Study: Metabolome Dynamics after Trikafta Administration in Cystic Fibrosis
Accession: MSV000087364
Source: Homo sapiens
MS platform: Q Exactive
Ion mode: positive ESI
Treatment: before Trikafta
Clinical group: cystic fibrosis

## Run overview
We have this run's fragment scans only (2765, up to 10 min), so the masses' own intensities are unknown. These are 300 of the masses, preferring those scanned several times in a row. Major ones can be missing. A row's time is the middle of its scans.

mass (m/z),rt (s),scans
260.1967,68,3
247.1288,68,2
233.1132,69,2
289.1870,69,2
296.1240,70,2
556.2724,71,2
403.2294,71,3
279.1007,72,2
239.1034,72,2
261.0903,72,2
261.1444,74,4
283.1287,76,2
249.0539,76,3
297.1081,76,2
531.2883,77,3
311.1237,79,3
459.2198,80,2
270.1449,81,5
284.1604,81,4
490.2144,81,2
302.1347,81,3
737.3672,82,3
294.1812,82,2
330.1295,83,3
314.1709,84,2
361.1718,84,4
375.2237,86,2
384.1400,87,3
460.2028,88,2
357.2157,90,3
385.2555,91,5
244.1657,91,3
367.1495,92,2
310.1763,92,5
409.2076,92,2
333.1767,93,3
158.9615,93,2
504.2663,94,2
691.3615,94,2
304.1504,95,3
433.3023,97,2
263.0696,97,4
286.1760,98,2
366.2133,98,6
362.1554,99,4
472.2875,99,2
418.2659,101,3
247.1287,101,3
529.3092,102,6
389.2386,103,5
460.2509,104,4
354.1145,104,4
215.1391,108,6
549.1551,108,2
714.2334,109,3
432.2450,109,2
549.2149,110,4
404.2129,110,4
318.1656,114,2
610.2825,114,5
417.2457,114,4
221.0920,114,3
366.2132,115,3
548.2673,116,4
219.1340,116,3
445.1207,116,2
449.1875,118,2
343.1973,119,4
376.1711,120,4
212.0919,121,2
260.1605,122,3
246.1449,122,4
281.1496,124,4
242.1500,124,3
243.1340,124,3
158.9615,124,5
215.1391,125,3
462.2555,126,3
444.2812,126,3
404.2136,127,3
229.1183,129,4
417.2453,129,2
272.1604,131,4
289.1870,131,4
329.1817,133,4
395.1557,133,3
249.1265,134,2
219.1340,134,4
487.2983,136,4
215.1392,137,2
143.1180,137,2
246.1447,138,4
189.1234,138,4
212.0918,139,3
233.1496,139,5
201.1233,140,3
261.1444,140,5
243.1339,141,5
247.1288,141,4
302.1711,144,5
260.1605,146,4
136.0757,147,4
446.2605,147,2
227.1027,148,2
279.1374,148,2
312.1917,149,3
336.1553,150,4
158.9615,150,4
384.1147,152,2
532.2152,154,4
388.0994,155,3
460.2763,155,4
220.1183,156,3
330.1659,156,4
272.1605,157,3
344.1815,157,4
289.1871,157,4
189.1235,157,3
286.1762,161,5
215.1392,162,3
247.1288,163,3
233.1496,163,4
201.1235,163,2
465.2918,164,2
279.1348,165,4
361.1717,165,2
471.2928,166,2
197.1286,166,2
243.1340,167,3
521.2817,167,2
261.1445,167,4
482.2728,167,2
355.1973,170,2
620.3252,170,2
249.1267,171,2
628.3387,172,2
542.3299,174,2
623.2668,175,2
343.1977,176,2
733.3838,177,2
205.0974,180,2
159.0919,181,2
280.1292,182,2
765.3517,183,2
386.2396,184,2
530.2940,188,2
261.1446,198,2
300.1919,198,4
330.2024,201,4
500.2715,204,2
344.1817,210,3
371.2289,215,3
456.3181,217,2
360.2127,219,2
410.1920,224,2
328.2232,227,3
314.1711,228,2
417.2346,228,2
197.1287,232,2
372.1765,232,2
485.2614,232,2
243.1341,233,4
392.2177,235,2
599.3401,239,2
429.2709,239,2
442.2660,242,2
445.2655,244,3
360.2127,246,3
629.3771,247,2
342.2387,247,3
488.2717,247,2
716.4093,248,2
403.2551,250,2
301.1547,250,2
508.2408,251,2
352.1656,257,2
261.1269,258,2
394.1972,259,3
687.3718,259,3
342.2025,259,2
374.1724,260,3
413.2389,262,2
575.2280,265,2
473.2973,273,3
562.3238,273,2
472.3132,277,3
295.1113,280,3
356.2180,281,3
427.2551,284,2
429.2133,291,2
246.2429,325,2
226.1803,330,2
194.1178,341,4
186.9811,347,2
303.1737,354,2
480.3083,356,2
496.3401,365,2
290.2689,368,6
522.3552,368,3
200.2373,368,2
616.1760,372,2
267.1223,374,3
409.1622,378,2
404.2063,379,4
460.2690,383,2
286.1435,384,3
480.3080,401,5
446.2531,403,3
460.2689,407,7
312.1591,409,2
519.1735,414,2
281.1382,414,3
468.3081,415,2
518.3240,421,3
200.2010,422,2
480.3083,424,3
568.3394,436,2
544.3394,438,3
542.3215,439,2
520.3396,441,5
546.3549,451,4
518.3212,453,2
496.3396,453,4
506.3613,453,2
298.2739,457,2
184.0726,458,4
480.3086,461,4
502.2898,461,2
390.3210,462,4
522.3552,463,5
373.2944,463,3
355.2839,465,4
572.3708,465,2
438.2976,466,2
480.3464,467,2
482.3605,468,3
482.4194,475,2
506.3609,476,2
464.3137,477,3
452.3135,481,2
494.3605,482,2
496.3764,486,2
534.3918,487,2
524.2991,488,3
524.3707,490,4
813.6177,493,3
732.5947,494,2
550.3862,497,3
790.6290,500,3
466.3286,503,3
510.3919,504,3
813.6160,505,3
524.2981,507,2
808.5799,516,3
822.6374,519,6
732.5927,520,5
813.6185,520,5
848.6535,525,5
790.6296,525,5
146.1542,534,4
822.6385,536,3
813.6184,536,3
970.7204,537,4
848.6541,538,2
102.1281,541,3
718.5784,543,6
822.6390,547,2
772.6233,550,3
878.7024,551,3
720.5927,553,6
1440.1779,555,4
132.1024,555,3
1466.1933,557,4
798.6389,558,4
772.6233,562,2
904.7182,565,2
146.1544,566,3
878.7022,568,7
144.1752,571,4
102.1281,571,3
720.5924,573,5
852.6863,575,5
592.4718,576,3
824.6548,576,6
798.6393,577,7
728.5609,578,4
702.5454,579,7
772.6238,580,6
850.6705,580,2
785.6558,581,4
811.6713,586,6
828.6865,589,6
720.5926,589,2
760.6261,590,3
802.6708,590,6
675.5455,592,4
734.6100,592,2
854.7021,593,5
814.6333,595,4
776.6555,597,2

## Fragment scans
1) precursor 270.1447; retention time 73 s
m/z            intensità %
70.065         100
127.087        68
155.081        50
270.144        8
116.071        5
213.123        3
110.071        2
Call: Likely Gly-Pro-Pro, NCC(=O)N1CCCC1C(=O)N1CCCC1C(=O)O or a close isomer (C12H19N3O4, [M+H]+). (p = 0.81). Likely class: Polypeptides.
Fragment ions:
- 70.065 = C4H8N+
- 116.071 = C5H10NO2+
- 127.087 = C6H11N2O+
- 155.081 = C7H11N2O2+
- 270.144 = precursor

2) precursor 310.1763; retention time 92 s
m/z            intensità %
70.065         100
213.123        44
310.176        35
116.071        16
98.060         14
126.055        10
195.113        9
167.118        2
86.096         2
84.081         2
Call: Likely Pro-Pro-Pro, O=C(O)C1CCCN1C(=O)C1CCCN1C(=O)C1CCCN1 or a close isomer (C15H23N3O4, [M+H]+). (p = 0.79).
Fragment ions:
- 70.065 = C4H8N+
- 98.060 = C5H8NO+
- 116.071 = C5H10NO2+
- 126.055 = C6H8NO2+
- 195.113 = C10H15N2O2+
- 213.123 = C10H17N2O3+ loss of C5H7NO
- 310.176 = precursor

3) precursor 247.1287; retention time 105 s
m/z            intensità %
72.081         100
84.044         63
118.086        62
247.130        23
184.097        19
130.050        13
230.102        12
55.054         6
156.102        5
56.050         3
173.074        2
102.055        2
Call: [M+H]+ of C10H18N2O5, probably gamma-glutamylvaline, CC(C)C(NC(=O)CCC(N)C(=O)O)C(=O)O. (p = 0.71).
Fragment ions:
- 55.054 = C4H7+
- 72.081 = C4H10N+ valine immonium
- 84.044 = C4H6NO+
- 118.086 = C5H12NO2+
- 130.050 = C5H8NO3+
- 156.102 = C8H14NO2+ loss of C2H5NO3
- 184.097 = C9H14NO3+ loss of CH5NO2
- 230.102 = C10H16NO5+ loss of NH3
- 247.130 = precursor
Possible structures for C10H18N2O5 [M+H]+ (probability):
- gamma-glutamylvaline, CC(C)C(NC(=O)CCC(N)C(=O)O)C(=O)O 71%
- 2-amino-5-[[(1S)-1-carboxybutyl]amino]-5-oxopentanoic acid, CCCC(NC(=O)CCC(N)C(=O)O)C(=O)O 4%
- something else 25%

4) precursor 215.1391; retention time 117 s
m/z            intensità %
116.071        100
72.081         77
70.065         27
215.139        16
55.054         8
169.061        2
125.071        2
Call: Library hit: Valylproline; C10H18N2O3; [M+H]+; NC(C(=O)N1CCCC1C(=O)O)C(C)C.
Fragment ions:
- 55.054 = C4H7+
- 70.065 = C4H8N+ pyrrolinium (proline/pyrrolidine immonium)
- 72.081 = C4H10N+ valine immonium
- 116.071 = C5H10NO2+ loss of C5H9NO
- 125.071 = C6H9N2O+ loss of C4H10O2
- 215.139 = precursor

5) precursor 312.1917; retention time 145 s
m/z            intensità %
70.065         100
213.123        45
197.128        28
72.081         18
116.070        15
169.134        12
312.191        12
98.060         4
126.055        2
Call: C15H25N3O4, seen as [M+H]+. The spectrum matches Val-pro-pro, C1CCN(C(=O)C(N)C(C)C)C1C(=O)N1CCCC1C(=O)O (MSI level 2).
Fragment ions:
- 70.065 = C4H8N+ pyrrolinium (proline/pyrrolidine immonium)
- 72.081 = C4H10N+ valine immonium
- 116.070 = C5H10NO2+
- 169.134 = C9H17N2O+
- 197.128 = C10H17N2O2+
- 213.123 = C10H17N2O3+ loss of C5H9NO
- 312.191 = precursor

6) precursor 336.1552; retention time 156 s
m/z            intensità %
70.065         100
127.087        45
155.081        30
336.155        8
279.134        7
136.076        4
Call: Likely Gly-Pro-Tyr, NCC(=O)N1CCCC1C(=O)NC(Cc1ccc(O)cc1)C(=O)O or a close isomer (C16H21N3O5, [M+H]+). (p = 0.74).
Fragment ions:
- 70.065 = C4H8N+
- 127.087 = C6H11N2O+
- 155.081 = C7H11N2O2+
- 279.134 = C14H19N2O4+ loss of C2H3NO
- 336.155 = precursor

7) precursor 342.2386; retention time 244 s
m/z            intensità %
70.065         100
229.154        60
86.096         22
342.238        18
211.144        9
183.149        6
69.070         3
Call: C17H31N3O4, seen as [M+H]+. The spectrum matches diprotin A, CCC(C)C(N)C(=O)N1CCCC1C(=O)NC(C(=O)O)C(C)CC (MSI level 2). Stereochemistry is not determined.
Fragment ions:
- 69.070 = C5H9+
- 70.065 = C4H8N+
- 86.096 = C5H12N+
- 183.149 = C10H19N2O+
- 211.144 = C11H19N2O2+
- 229.154 = C11H21N2O3+
- 342.238 = precursor

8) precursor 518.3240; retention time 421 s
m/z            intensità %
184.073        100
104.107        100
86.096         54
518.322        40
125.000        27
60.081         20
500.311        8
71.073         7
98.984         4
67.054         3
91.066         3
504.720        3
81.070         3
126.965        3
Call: Level 3: LPC 18:3 | C26H48NO7P | [M+H]+.
Fragment ions:
- 60.081 = C3H10N+
- 86.096 = C5H12N+
- 104.107 = C5H14NO+
- 125.000 = C2H6O4P+
- 184.073 = C5H15NO4P+
- 518.322 = precursor

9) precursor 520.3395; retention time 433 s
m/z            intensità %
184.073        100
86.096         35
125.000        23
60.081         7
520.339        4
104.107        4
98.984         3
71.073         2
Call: Level 3: LPC 18:2 | C26H50NO7P | [M+H]+. Double-bond position and branching are not determined.
Fragment ions:
- 60.081 = C3H10N+
- 86.096 = C5H12N+
- 125.000 = C2H6O4P+
- 184.073 = C5H15NO4P+
- 520.339 = precursor

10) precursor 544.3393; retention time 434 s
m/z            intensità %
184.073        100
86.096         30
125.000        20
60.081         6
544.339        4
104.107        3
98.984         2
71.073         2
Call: lysophosphatidylcholine; LPC 20:4; C28H50NO7P; [M+H]+. The chain is known only by its carbons and double bonds.
Fragment ions:
- 60.081 = C3H10N+
- 86.096 = C5H12N+
- 125.000 = C2H6O4P+
- 184.073 = C5H15NO4P+
- 544.339 = precursor

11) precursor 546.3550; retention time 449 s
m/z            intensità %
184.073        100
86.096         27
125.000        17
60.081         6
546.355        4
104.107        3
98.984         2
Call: lysophosphatidylcholine; LPC 20:3; C28H52NO7P; [M+H]+.
Fragment ions:
- 60.081 = C3H10N+
- 86.096 = C5H12N+
- 125.000 = C2H6O4P+
- 184.073 = C5H15NO4P+
- 546.355 = precursor

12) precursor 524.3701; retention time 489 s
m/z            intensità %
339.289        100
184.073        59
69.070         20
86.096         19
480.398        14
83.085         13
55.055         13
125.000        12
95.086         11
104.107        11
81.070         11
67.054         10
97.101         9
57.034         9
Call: Fragments are those of a lysophosphatidylcholine. Mass fits LPC 18:0, C26H54NO7P, as [M+H]+. Branching and the place of the chain on the backbone are not determined.
Fragment ions:
- 55.055 = C4H7+
- 57.034 = C3H5O+
- 67.054 = C5H7+
- 69.070 = C5H9+
- 81.070 = C6H9+
- 83.085 = C6H11+
- 86.096 = C5H12N+
- 95.086 = C7H11+
- 97.101 = C7H13+
- 104.107 = C5H14NO+
- 125.000 = C2H6O4P+
- 184.073 = C5H15NO4P+
- 339.289 = C21H39O3+

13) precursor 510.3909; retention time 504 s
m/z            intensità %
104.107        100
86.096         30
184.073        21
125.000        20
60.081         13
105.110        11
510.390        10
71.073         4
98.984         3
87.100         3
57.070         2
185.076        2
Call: LPC O-18:0, C26H56NO6P, [M+H]+ (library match). Branching and the place of the chain on the backbone are not determined. Compound class: ether lysophosphatidylcholine.
Fragment ions:
- 57.070 = C4H9+
- 60.081 = C3H10N+
- 86.096 = C5H12N+
- 104.107 = C5H14NO+
- 125.000 = C2H6O4P+
- 184.073 = C5H15NO4P+
- 510.390 = precursor

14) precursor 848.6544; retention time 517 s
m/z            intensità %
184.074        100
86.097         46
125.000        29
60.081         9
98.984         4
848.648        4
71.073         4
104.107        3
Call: [M+H]+ of PC O-42:6, C50H90NO7P (rule-based lipid annotation).
Fragment ions:
- 60.081 = C3H10N+
- 86.097 = C5H12N+
- 98.984 = H4O4P+
- 125.000 = C2H6O4P+
- 184.074 = C5H15NO4P+
- 848.648 = precursor

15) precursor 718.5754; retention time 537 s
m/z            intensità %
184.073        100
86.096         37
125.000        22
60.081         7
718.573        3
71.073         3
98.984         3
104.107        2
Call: Lipid: PC O-32:1 (C40H80NO7P, [M+H]+). Only the total of carbons and double bonds is known.
Fragment ions:
- 60.081 = C3H10N+
- 86.096 = C5H12N+
- 125.000 = C2H6O4P+
- 184.073 = C5H15NO4P+
- 718.573 = precursor

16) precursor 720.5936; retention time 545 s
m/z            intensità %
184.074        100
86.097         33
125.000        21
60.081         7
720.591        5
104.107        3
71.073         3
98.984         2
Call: Lipid: PC O-32:0 (C40H82NO7P, [M+H]+). Sum composition; the individual chains are not resolved.
Fragment ions:
- 60.081 = C3H10N+
- 86.097 = C5H12N+
- 125.000 = C2H6O4P+
- 184.074 = C5H15NO4P+
- 720.591 = precursor

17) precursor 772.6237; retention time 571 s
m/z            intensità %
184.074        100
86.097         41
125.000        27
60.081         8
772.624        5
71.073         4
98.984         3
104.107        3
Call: ether phosphatidylcholine; PC O-36:2; C44H86NO7P; [M+H]+.
Fragment ions:
- 60.081 = C3H10N+
- 86.097 = C5H12N+
- 125.000 = C2H6O4P+
- 184.074 = C5H15NO4P+
- 772.624 = precursor

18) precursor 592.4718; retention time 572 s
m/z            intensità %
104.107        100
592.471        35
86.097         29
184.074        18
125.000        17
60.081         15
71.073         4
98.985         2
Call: [M+H]+ of LPC O-24:1, C32H66NO6P. (p = 0.95).
Fragment ions:
- 60.081 = C3H10N+
- 86.097 = C5H12N+
- 104.107 = C5H14NO+
- 125.000 = C2H6O4P+
- 184.074 = C5H15NO4P+
- 592.471 = precursor

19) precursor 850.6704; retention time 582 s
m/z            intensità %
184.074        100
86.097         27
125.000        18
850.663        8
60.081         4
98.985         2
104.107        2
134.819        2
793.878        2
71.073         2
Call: [M+H]+ of PC O-42:5, C50H92NO7P (rule-based lipid annotation). Only the total of carbons and double bonds is known.
Fragment ions:
- 60.081 = C3H10N+
- 86.097 = C5H12N+
- 125.000 = C2H6O4P+
- 184.074 = C5H15NO4P+
- 850.663 = precursor

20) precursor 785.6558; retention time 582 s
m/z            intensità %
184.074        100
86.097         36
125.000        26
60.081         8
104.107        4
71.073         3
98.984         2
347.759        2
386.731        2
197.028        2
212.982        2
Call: Level 3: SM 40:2;O2 | C45H89N2O6P | [M+H]+. Sum composition; the individual chains are not resolved.
Fragment ions:
- 60.081 = C3H10N+
- 86.097 = C5H12N+
- 125.000 = C2H6O4P+
- 184.074 = C5H15NO4P+

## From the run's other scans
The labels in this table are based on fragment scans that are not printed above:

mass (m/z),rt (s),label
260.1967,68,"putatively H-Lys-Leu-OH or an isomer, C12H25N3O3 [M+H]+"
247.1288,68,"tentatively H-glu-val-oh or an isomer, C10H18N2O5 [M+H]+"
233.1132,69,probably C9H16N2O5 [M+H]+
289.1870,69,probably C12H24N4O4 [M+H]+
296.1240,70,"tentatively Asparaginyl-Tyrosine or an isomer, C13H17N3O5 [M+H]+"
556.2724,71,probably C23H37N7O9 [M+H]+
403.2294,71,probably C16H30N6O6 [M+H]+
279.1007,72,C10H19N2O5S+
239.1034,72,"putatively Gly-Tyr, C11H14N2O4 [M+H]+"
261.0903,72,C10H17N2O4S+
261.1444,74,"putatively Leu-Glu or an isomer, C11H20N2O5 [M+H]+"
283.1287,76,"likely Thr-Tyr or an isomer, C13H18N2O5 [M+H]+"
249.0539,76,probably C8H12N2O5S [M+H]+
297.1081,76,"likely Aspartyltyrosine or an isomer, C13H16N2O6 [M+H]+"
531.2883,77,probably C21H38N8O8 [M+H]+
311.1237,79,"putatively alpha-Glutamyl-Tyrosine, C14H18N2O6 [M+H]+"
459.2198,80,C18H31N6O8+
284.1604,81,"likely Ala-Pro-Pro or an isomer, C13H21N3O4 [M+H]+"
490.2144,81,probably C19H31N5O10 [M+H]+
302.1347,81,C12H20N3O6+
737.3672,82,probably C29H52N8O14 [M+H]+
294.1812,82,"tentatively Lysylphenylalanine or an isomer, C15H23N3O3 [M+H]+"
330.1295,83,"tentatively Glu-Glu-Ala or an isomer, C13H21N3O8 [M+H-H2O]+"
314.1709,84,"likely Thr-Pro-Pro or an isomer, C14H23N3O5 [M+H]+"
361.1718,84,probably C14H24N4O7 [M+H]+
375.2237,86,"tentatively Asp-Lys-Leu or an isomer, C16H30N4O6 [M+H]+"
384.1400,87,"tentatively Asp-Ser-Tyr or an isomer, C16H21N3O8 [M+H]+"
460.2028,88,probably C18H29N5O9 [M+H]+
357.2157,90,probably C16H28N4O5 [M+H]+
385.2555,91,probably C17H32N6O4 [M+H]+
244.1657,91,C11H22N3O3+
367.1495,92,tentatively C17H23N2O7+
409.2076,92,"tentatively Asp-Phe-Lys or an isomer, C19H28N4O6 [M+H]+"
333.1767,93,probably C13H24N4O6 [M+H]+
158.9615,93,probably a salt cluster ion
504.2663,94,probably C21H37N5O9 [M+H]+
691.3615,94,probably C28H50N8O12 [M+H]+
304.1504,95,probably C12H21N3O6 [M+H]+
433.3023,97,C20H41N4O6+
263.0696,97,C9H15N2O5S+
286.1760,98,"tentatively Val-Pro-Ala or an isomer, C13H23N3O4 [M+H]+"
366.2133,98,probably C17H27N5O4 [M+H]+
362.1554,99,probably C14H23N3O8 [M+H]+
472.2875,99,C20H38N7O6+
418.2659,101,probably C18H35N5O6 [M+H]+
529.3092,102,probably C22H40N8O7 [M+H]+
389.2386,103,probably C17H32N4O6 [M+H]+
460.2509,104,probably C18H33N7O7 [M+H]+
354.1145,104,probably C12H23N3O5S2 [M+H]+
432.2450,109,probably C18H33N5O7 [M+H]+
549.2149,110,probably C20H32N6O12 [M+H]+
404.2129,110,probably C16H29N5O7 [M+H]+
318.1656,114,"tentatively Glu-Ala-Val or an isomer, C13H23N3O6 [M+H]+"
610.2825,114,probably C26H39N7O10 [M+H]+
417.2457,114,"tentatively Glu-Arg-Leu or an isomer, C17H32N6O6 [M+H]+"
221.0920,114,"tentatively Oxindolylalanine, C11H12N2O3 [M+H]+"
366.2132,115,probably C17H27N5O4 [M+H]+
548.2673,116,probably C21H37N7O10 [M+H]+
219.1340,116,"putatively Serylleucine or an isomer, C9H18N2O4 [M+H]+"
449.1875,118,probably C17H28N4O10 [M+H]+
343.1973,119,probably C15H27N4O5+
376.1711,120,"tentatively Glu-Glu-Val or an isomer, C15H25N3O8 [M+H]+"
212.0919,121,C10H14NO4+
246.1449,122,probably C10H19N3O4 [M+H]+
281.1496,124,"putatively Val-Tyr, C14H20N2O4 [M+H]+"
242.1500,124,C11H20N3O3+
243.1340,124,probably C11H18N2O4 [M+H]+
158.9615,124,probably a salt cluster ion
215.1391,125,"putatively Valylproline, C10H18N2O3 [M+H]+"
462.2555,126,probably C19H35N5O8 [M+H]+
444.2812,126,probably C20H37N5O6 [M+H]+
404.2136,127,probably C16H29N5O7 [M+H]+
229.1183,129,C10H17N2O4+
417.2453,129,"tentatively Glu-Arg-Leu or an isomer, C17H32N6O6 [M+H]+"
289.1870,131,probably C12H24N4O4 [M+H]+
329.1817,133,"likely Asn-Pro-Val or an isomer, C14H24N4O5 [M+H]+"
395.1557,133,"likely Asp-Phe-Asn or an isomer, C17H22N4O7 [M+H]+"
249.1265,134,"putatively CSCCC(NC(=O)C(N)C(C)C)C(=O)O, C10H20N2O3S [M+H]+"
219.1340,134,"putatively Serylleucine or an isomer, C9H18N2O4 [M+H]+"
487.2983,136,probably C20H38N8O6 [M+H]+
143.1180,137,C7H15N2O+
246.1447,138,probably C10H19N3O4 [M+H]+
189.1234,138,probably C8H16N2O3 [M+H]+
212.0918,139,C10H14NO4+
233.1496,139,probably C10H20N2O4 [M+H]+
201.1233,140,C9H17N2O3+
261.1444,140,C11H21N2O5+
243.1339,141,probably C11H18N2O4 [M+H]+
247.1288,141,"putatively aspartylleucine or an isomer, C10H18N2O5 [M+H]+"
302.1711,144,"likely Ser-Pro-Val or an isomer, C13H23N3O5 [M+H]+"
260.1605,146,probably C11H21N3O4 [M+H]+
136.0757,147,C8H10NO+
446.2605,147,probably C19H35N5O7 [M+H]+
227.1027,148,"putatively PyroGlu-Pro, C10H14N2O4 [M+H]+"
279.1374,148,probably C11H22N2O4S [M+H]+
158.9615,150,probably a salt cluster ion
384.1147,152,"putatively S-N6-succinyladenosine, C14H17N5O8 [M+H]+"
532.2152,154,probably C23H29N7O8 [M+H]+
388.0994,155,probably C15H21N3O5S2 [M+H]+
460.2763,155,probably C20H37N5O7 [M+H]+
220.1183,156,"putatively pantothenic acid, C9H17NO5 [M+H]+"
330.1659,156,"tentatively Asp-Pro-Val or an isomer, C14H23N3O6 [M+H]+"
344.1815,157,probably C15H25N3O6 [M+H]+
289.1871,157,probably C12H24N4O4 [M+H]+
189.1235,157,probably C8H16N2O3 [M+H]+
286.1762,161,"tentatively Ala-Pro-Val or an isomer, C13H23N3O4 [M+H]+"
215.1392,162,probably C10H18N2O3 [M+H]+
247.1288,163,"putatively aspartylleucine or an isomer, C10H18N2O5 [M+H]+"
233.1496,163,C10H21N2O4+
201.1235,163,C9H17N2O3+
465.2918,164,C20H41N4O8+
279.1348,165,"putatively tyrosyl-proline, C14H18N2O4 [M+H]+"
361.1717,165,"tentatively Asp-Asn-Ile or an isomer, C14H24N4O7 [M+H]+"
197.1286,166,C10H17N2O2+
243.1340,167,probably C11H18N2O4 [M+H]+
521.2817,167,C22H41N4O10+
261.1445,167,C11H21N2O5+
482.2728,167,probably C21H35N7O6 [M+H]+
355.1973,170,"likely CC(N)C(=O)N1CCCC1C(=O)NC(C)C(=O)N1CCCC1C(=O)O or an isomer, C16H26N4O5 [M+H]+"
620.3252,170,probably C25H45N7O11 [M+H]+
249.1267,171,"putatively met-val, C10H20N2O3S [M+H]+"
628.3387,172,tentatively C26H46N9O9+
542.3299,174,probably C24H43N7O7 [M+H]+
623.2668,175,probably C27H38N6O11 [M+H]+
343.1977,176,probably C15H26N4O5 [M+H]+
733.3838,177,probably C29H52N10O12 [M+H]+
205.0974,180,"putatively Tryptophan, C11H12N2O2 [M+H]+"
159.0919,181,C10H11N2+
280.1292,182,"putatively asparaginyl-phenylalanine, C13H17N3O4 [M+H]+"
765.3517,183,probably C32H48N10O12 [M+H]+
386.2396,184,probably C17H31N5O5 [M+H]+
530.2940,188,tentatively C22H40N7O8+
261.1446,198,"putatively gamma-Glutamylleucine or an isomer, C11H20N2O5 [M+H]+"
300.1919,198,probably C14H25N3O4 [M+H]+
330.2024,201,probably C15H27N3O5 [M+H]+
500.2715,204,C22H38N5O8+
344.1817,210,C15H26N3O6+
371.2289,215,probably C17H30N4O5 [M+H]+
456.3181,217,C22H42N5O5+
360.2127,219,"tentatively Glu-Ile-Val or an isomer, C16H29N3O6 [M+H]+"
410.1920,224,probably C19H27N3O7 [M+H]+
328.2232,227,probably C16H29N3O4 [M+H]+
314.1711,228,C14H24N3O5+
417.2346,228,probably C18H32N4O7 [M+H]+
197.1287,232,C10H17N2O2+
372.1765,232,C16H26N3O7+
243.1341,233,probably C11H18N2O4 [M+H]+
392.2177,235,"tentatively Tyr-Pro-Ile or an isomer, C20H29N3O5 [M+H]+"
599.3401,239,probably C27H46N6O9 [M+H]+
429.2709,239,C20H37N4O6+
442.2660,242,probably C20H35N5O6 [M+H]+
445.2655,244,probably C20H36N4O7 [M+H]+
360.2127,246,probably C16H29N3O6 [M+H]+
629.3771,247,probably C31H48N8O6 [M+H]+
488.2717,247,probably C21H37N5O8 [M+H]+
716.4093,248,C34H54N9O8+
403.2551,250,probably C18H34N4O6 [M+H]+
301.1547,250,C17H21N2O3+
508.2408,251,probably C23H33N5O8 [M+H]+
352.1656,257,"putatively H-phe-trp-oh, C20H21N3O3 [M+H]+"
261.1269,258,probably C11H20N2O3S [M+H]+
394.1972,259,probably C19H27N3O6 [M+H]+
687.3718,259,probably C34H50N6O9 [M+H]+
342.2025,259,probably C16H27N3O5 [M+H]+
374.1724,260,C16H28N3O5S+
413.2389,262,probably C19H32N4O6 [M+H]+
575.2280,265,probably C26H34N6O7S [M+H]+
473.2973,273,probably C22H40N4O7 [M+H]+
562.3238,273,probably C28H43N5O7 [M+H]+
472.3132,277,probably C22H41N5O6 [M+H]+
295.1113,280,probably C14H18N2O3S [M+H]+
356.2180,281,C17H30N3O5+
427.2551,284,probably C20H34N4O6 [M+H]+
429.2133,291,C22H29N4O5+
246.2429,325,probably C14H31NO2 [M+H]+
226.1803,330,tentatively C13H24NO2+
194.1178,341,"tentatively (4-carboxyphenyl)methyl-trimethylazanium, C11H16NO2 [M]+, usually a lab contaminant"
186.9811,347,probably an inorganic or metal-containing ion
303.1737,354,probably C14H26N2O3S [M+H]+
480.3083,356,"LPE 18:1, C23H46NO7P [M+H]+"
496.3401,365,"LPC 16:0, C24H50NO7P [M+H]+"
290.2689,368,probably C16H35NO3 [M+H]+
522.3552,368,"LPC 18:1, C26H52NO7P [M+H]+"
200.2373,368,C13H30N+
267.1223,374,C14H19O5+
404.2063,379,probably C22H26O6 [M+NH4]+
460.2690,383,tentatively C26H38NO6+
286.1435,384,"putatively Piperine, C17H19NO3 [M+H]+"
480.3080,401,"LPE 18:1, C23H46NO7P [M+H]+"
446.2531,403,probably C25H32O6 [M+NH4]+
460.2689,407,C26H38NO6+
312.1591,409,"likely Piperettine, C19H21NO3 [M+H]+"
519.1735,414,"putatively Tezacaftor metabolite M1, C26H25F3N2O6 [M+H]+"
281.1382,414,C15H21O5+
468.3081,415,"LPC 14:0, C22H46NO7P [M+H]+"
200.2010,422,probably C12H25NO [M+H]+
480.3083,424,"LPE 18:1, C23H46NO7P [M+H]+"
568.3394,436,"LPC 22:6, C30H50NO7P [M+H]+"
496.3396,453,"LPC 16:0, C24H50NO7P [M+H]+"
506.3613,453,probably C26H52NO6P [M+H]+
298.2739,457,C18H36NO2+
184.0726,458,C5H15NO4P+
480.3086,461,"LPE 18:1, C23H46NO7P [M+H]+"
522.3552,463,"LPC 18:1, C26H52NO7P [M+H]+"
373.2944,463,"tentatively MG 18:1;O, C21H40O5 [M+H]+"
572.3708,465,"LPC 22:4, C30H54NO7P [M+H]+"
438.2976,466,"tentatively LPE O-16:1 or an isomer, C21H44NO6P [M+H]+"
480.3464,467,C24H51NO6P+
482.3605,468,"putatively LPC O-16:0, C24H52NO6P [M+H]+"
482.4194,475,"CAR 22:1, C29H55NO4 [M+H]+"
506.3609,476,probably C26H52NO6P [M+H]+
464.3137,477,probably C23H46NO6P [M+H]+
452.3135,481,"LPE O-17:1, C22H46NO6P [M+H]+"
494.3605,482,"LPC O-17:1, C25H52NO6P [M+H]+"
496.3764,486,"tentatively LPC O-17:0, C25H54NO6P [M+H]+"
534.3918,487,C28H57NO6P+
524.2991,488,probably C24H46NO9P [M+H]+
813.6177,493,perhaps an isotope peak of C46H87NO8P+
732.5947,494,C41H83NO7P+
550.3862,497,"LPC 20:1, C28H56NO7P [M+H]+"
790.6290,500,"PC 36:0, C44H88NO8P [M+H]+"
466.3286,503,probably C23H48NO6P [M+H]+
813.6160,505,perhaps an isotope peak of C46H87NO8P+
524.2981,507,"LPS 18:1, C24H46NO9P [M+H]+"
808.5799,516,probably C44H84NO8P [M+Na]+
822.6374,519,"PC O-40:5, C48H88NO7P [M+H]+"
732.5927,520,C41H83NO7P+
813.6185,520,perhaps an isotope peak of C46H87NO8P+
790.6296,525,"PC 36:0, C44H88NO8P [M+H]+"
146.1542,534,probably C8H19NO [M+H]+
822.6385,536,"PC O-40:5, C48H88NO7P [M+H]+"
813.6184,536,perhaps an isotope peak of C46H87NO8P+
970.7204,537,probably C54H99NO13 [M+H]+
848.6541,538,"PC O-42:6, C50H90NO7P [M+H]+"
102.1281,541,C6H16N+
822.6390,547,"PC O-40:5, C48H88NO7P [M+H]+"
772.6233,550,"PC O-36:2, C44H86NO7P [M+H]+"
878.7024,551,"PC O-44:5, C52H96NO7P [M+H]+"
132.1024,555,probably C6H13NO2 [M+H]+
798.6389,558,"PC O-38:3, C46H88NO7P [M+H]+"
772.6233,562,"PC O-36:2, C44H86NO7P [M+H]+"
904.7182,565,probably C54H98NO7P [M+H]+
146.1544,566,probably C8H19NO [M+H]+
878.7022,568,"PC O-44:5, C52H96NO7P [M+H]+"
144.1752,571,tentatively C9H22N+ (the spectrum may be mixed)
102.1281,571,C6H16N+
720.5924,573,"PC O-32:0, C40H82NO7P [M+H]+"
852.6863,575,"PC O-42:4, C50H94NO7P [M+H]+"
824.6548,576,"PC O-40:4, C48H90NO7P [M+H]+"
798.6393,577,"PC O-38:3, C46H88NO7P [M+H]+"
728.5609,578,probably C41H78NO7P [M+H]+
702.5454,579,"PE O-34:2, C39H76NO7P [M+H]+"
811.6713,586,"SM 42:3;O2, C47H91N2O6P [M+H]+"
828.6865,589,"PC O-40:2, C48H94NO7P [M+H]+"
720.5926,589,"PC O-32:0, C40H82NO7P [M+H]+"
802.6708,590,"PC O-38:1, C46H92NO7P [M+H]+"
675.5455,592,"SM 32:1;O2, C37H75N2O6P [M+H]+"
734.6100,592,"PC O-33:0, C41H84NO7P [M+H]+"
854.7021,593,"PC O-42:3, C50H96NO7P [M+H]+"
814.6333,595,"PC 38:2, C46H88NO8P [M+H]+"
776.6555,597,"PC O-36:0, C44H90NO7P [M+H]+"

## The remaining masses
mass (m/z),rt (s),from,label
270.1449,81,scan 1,"likely Gly-Pro-Pro or an isomer, C12H19N3O4 [M+H]+"
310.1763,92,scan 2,"likely Pro-Pro-Pro or an isomer, C15H23N3O4 [M+H]+"
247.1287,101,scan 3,"likely gamma-glutamylvaline, C10H18N2O5 [M+H]+"
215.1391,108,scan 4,"putatively Valylproline, C10H18N2O3 [M+H]+"
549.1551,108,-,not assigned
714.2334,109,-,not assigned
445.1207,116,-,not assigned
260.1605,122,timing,probably [M+NH4]+ of the molecule that gives 243.1340 (C11H18N2O4)
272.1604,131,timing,probably [M+H-NH3]+ of the molecule that gives 289.1870 (C12H24N4O4)
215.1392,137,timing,probably [M+H-H2O]+ of the molecule that gives 233.1496 (C10H20N2O4)
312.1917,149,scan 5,"putatively Val-pro-pro, C15H25N3O4 [M+H]+"
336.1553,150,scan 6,"likely Gly-Pro-Tyr or an isomer, C16H21N3O5 [M+H]+"
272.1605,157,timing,probably [M+H-NH3]+ of the molecule that gives 289.1871 (C12H24N4O4)
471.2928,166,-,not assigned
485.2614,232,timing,probably [2M+H]+ of the molecule that gives 243.1341 (C11H18N2O4)
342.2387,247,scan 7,"putatively diprotin A or an isomer, C17H31N3O4 [M+H]+"
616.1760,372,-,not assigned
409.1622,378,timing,probably [M+Na]+ of the molecule that gives 404.2063 (C22H26O6)
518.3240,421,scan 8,"LPC 18:3, C26H48NO7P [M+H]+"
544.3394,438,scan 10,"LPC 20:4, C28H50NO7P [M+H]+"
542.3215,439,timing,probably [M+Na]+ of the molecule that gives 520.3396 (LPC 18:2)
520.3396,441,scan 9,"LPC 18:2, C26H50NO7P [M+H]+"
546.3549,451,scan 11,"LPC 20:3, C28H52NO7P [M+H]+"
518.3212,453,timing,probably [M+Na]+ of the molecule that gives 496.3396 (LPC 16:0)
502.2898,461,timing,probably [M+Na]+ of the molecule that gives 480.3086 (LPE 18:1)
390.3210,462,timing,probably [M+NH4]+ of the molecule that gives 373.2944 (tentatively MG 18:1;O)
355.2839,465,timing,probably [M+H-H2O]+ of the molecule that gives 373.2944 (tentatively MG 18:1;O)
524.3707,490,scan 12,"LPC 18:0, C26H54NO7P [M+H]+"
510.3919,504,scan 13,"putatively LPC O-18:0, C26H56NO6P [M+H]+"
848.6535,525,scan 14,"PC O-42:6, C50H90NO7P [M+H]+"
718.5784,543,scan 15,"PC O-32:1, C40H80NO7P [M+H]+"
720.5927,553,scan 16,"PC O-32:0, C40H82NO7P [M+H]+"
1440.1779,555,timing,probably [2M+H]+ of the molecule that gives 720.5927 (PC O-32:0)
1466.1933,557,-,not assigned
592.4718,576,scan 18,"LPC O-24:1, C32H66NO6P [M+H]+"
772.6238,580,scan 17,"PC O-36:2, C44H86NO7P [M+H]+"
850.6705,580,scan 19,"PC O-42:5, C50H92NO7P [M+H]+"
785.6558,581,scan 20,"SM 40:2;O2, C45H89N2O6P [M+H]+"
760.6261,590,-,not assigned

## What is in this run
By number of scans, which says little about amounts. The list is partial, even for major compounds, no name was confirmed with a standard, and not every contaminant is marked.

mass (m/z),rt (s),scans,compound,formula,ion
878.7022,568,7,PC O-44:5,C52H96NO7P,[M+H]+
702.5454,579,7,PE O-34:2,C39H76NO7P,[M+H]+
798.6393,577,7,PC O-38:3,C46H88NO7P,[M+H]+
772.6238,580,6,PC O-36:2,C44H86NO7P,[M+H]+
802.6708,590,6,PC O-38:1,C46H92NO7P,[M+H]+
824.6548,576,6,PC O-40:4,C48H90NO7P,[M+H]+
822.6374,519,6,PC O-40:5,C48H88NO7P,[M+H]+
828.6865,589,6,PC O-40:2,C48H94NO7P,[M+H]+
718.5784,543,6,PC O-32:1,C40H80NO7P,[M+H]+
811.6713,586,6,SM 42:3;O2,C47H91N2O6P,[M+H]+
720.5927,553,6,PC O-32:0,C40H82NO7P,[M+H]+
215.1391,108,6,putatively Valylproline,C10H18N2O3,[M+H]+
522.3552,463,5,LPC 18:1,C26H52NO7P,[M+H]+
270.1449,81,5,likely Gly-Pro-Pro or an isomer,C12H19N3O4,[M+H]+
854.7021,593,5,PC O-42:3,C50H96NO7P,[M+H]+
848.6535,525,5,PC O-42:6,C50H90NO7P,[M+H]+
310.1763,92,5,likely Pro-Pro-Pro or an isomer,C15H23N3O4,[M+H]+
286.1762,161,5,tentatively Ala-Pro-Val or an isomer,C13H23N3O4,[M+H]+
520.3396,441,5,LPC 18:2,C26H50NO7P,[M+H]+
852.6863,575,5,PC O-42:4,C50H94NO7P,[M+H]+
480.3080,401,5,LPE 18:1,C23H46NO7P,[M+H]+
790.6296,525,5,PC 36:0,C44H88NO8P,[M+H]+
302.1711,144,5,likely Ser-Pro-Val or an isomer,C13H23N3O5,[M+H]+
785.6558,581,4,SM 40:2;O2,C45H89N2O6P,[M+H]+
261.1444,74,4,putatively Leu-Glu or an isomer,C11H20N2O5,[M+H]+
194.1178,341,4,"tentatively (4-carboxyphenyl)methyl-trimethylazanium, usually a lab contaminant",C11H16NO2,[M]+
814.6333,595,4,PC 38:2,C46H88NO8P,[M+H]+
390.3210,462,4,tentatively MG 18:1;O,C21H40O5,probably [M+NH4]+
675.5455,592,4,SM 32:1;O2,C37H75N2O6P,[M+H]+
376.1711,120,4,tentatively Glu-Glu-Val or an isomer,C15H25N3O8,[M+H]+
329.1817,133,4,likely Asn-Pro-Val or an isomer,C14H24N4O5,[M+H]+
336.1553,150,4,likely Gly-Pro-Tyr or an isomer,C16H21N3O5,[M+H]+
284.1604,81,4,likely Ala-Pro-Pro or an isomer,C13H21N3O4,[M+H]+
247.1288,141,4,putatively aspartylleucine or an isomer,C10H18N2O5,[M+H]+
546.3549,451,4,LPC 20:3,C28H52NO7P,[M+H]+
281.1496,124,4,putatively Val-Tyr,C14H20N2O4,[M+H]+
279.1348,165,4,putatively tyrosyl-proline,C14H18N2O4,[M+H]+
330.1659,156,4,tentatively Asp-Pro-Val or an isomer,C14H23N3O6,[M+H]+
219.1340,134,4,putatively Serylleucine or an isomer,C9H18N2O4,[M+H]+
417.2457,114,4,tentatively Glu-Arg-Leu or an isomer,C17H32N6O6,[M+H]+
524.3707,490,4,LPC 18:0,C26H54NO7P,[M+H]+
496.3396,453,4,LPC 16:0,C24H50NO7P,[M+H]+
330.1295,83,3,tentatively Glu-Glu-Ala or an isomer,C13H21N3O8,[M+H-H2O]+
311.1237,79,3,putatively alpha-Glutamyl-Tyrosine,C14H18N2O6,[M+H]+
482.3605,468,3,putatively LPC O-16:0,C24H52NO6P,[M+H]+
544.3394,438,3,LPC 20:4,C28H50NO7P,[M+H]+
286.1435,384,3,putatively Piperine,C17H19NO3,[M+H]+
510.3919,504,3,putatively LPC O-18:0,C26H56NO6P,[M+H]+
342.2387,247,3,putatively diprotin A or an isomer,C17H31N3O4,[M+H]+
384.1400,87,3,tentatively Asp-Ser-Tyr or an isomer,C16H21N3O8,[M+H]+
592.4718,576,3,LPC O-24:1,C32H66NO6P,[M+H]+
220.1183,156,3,putatively pantothenic acid,C9H17NO5,[M+H]+
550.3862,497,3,LPC 20:1,C28H56NO7P,[M+H]+
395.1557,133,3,likely Asp-Phe-Asn or an isomer,C17H22N4O7,[M+H]+
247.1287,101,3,likely gamma-glutamylvaline,C10H18N2O5,[M+H]+
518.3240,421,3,LPC 18:3,C26H48NO7P,[M+H]+
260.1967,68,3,putatively H-Lys-Leu-OH or an isomer,C12H25N3O3,[M+H]+
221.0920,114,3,tentatively Oxindolylalanine,C11H12N2O3,[M+H]+
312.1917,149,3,putatively Val-pro-pro,C15H25N3O4,[M+H]+
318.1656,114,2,tentatively Glu-Ala-Val or an isomer,C13H23N3O6,[M+H]+
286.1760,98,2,tentatively Val-Pro-Ala or an isomer,C13H23N3O4,[M+H]+
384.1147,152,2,putatively S-N6-succinyladenosine,C14H17N5O8,[M+H]+
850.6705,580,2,PC O-42:5,C50H92NO7P,[M+H]+
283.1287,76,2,likely Thr-Tyr or an isomer,C13H18N2O5,[M+H]+
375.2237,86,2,tentatively Asp-Lys-Leu or an isomer,C16H30N4O6,[M+H]+
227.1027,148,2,putatively PyroGlu-Pro,C10H14N2O4,[M+H]+
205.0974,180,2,putatively Tryptophan,C11H12N2O2,[M+H]+
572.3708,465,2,LPC 22:4,C30H54NO7P,[M+H]+
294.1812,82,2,tentatively Lysylphenylalanine or an isomer,C15H23N3O3,[M+H]+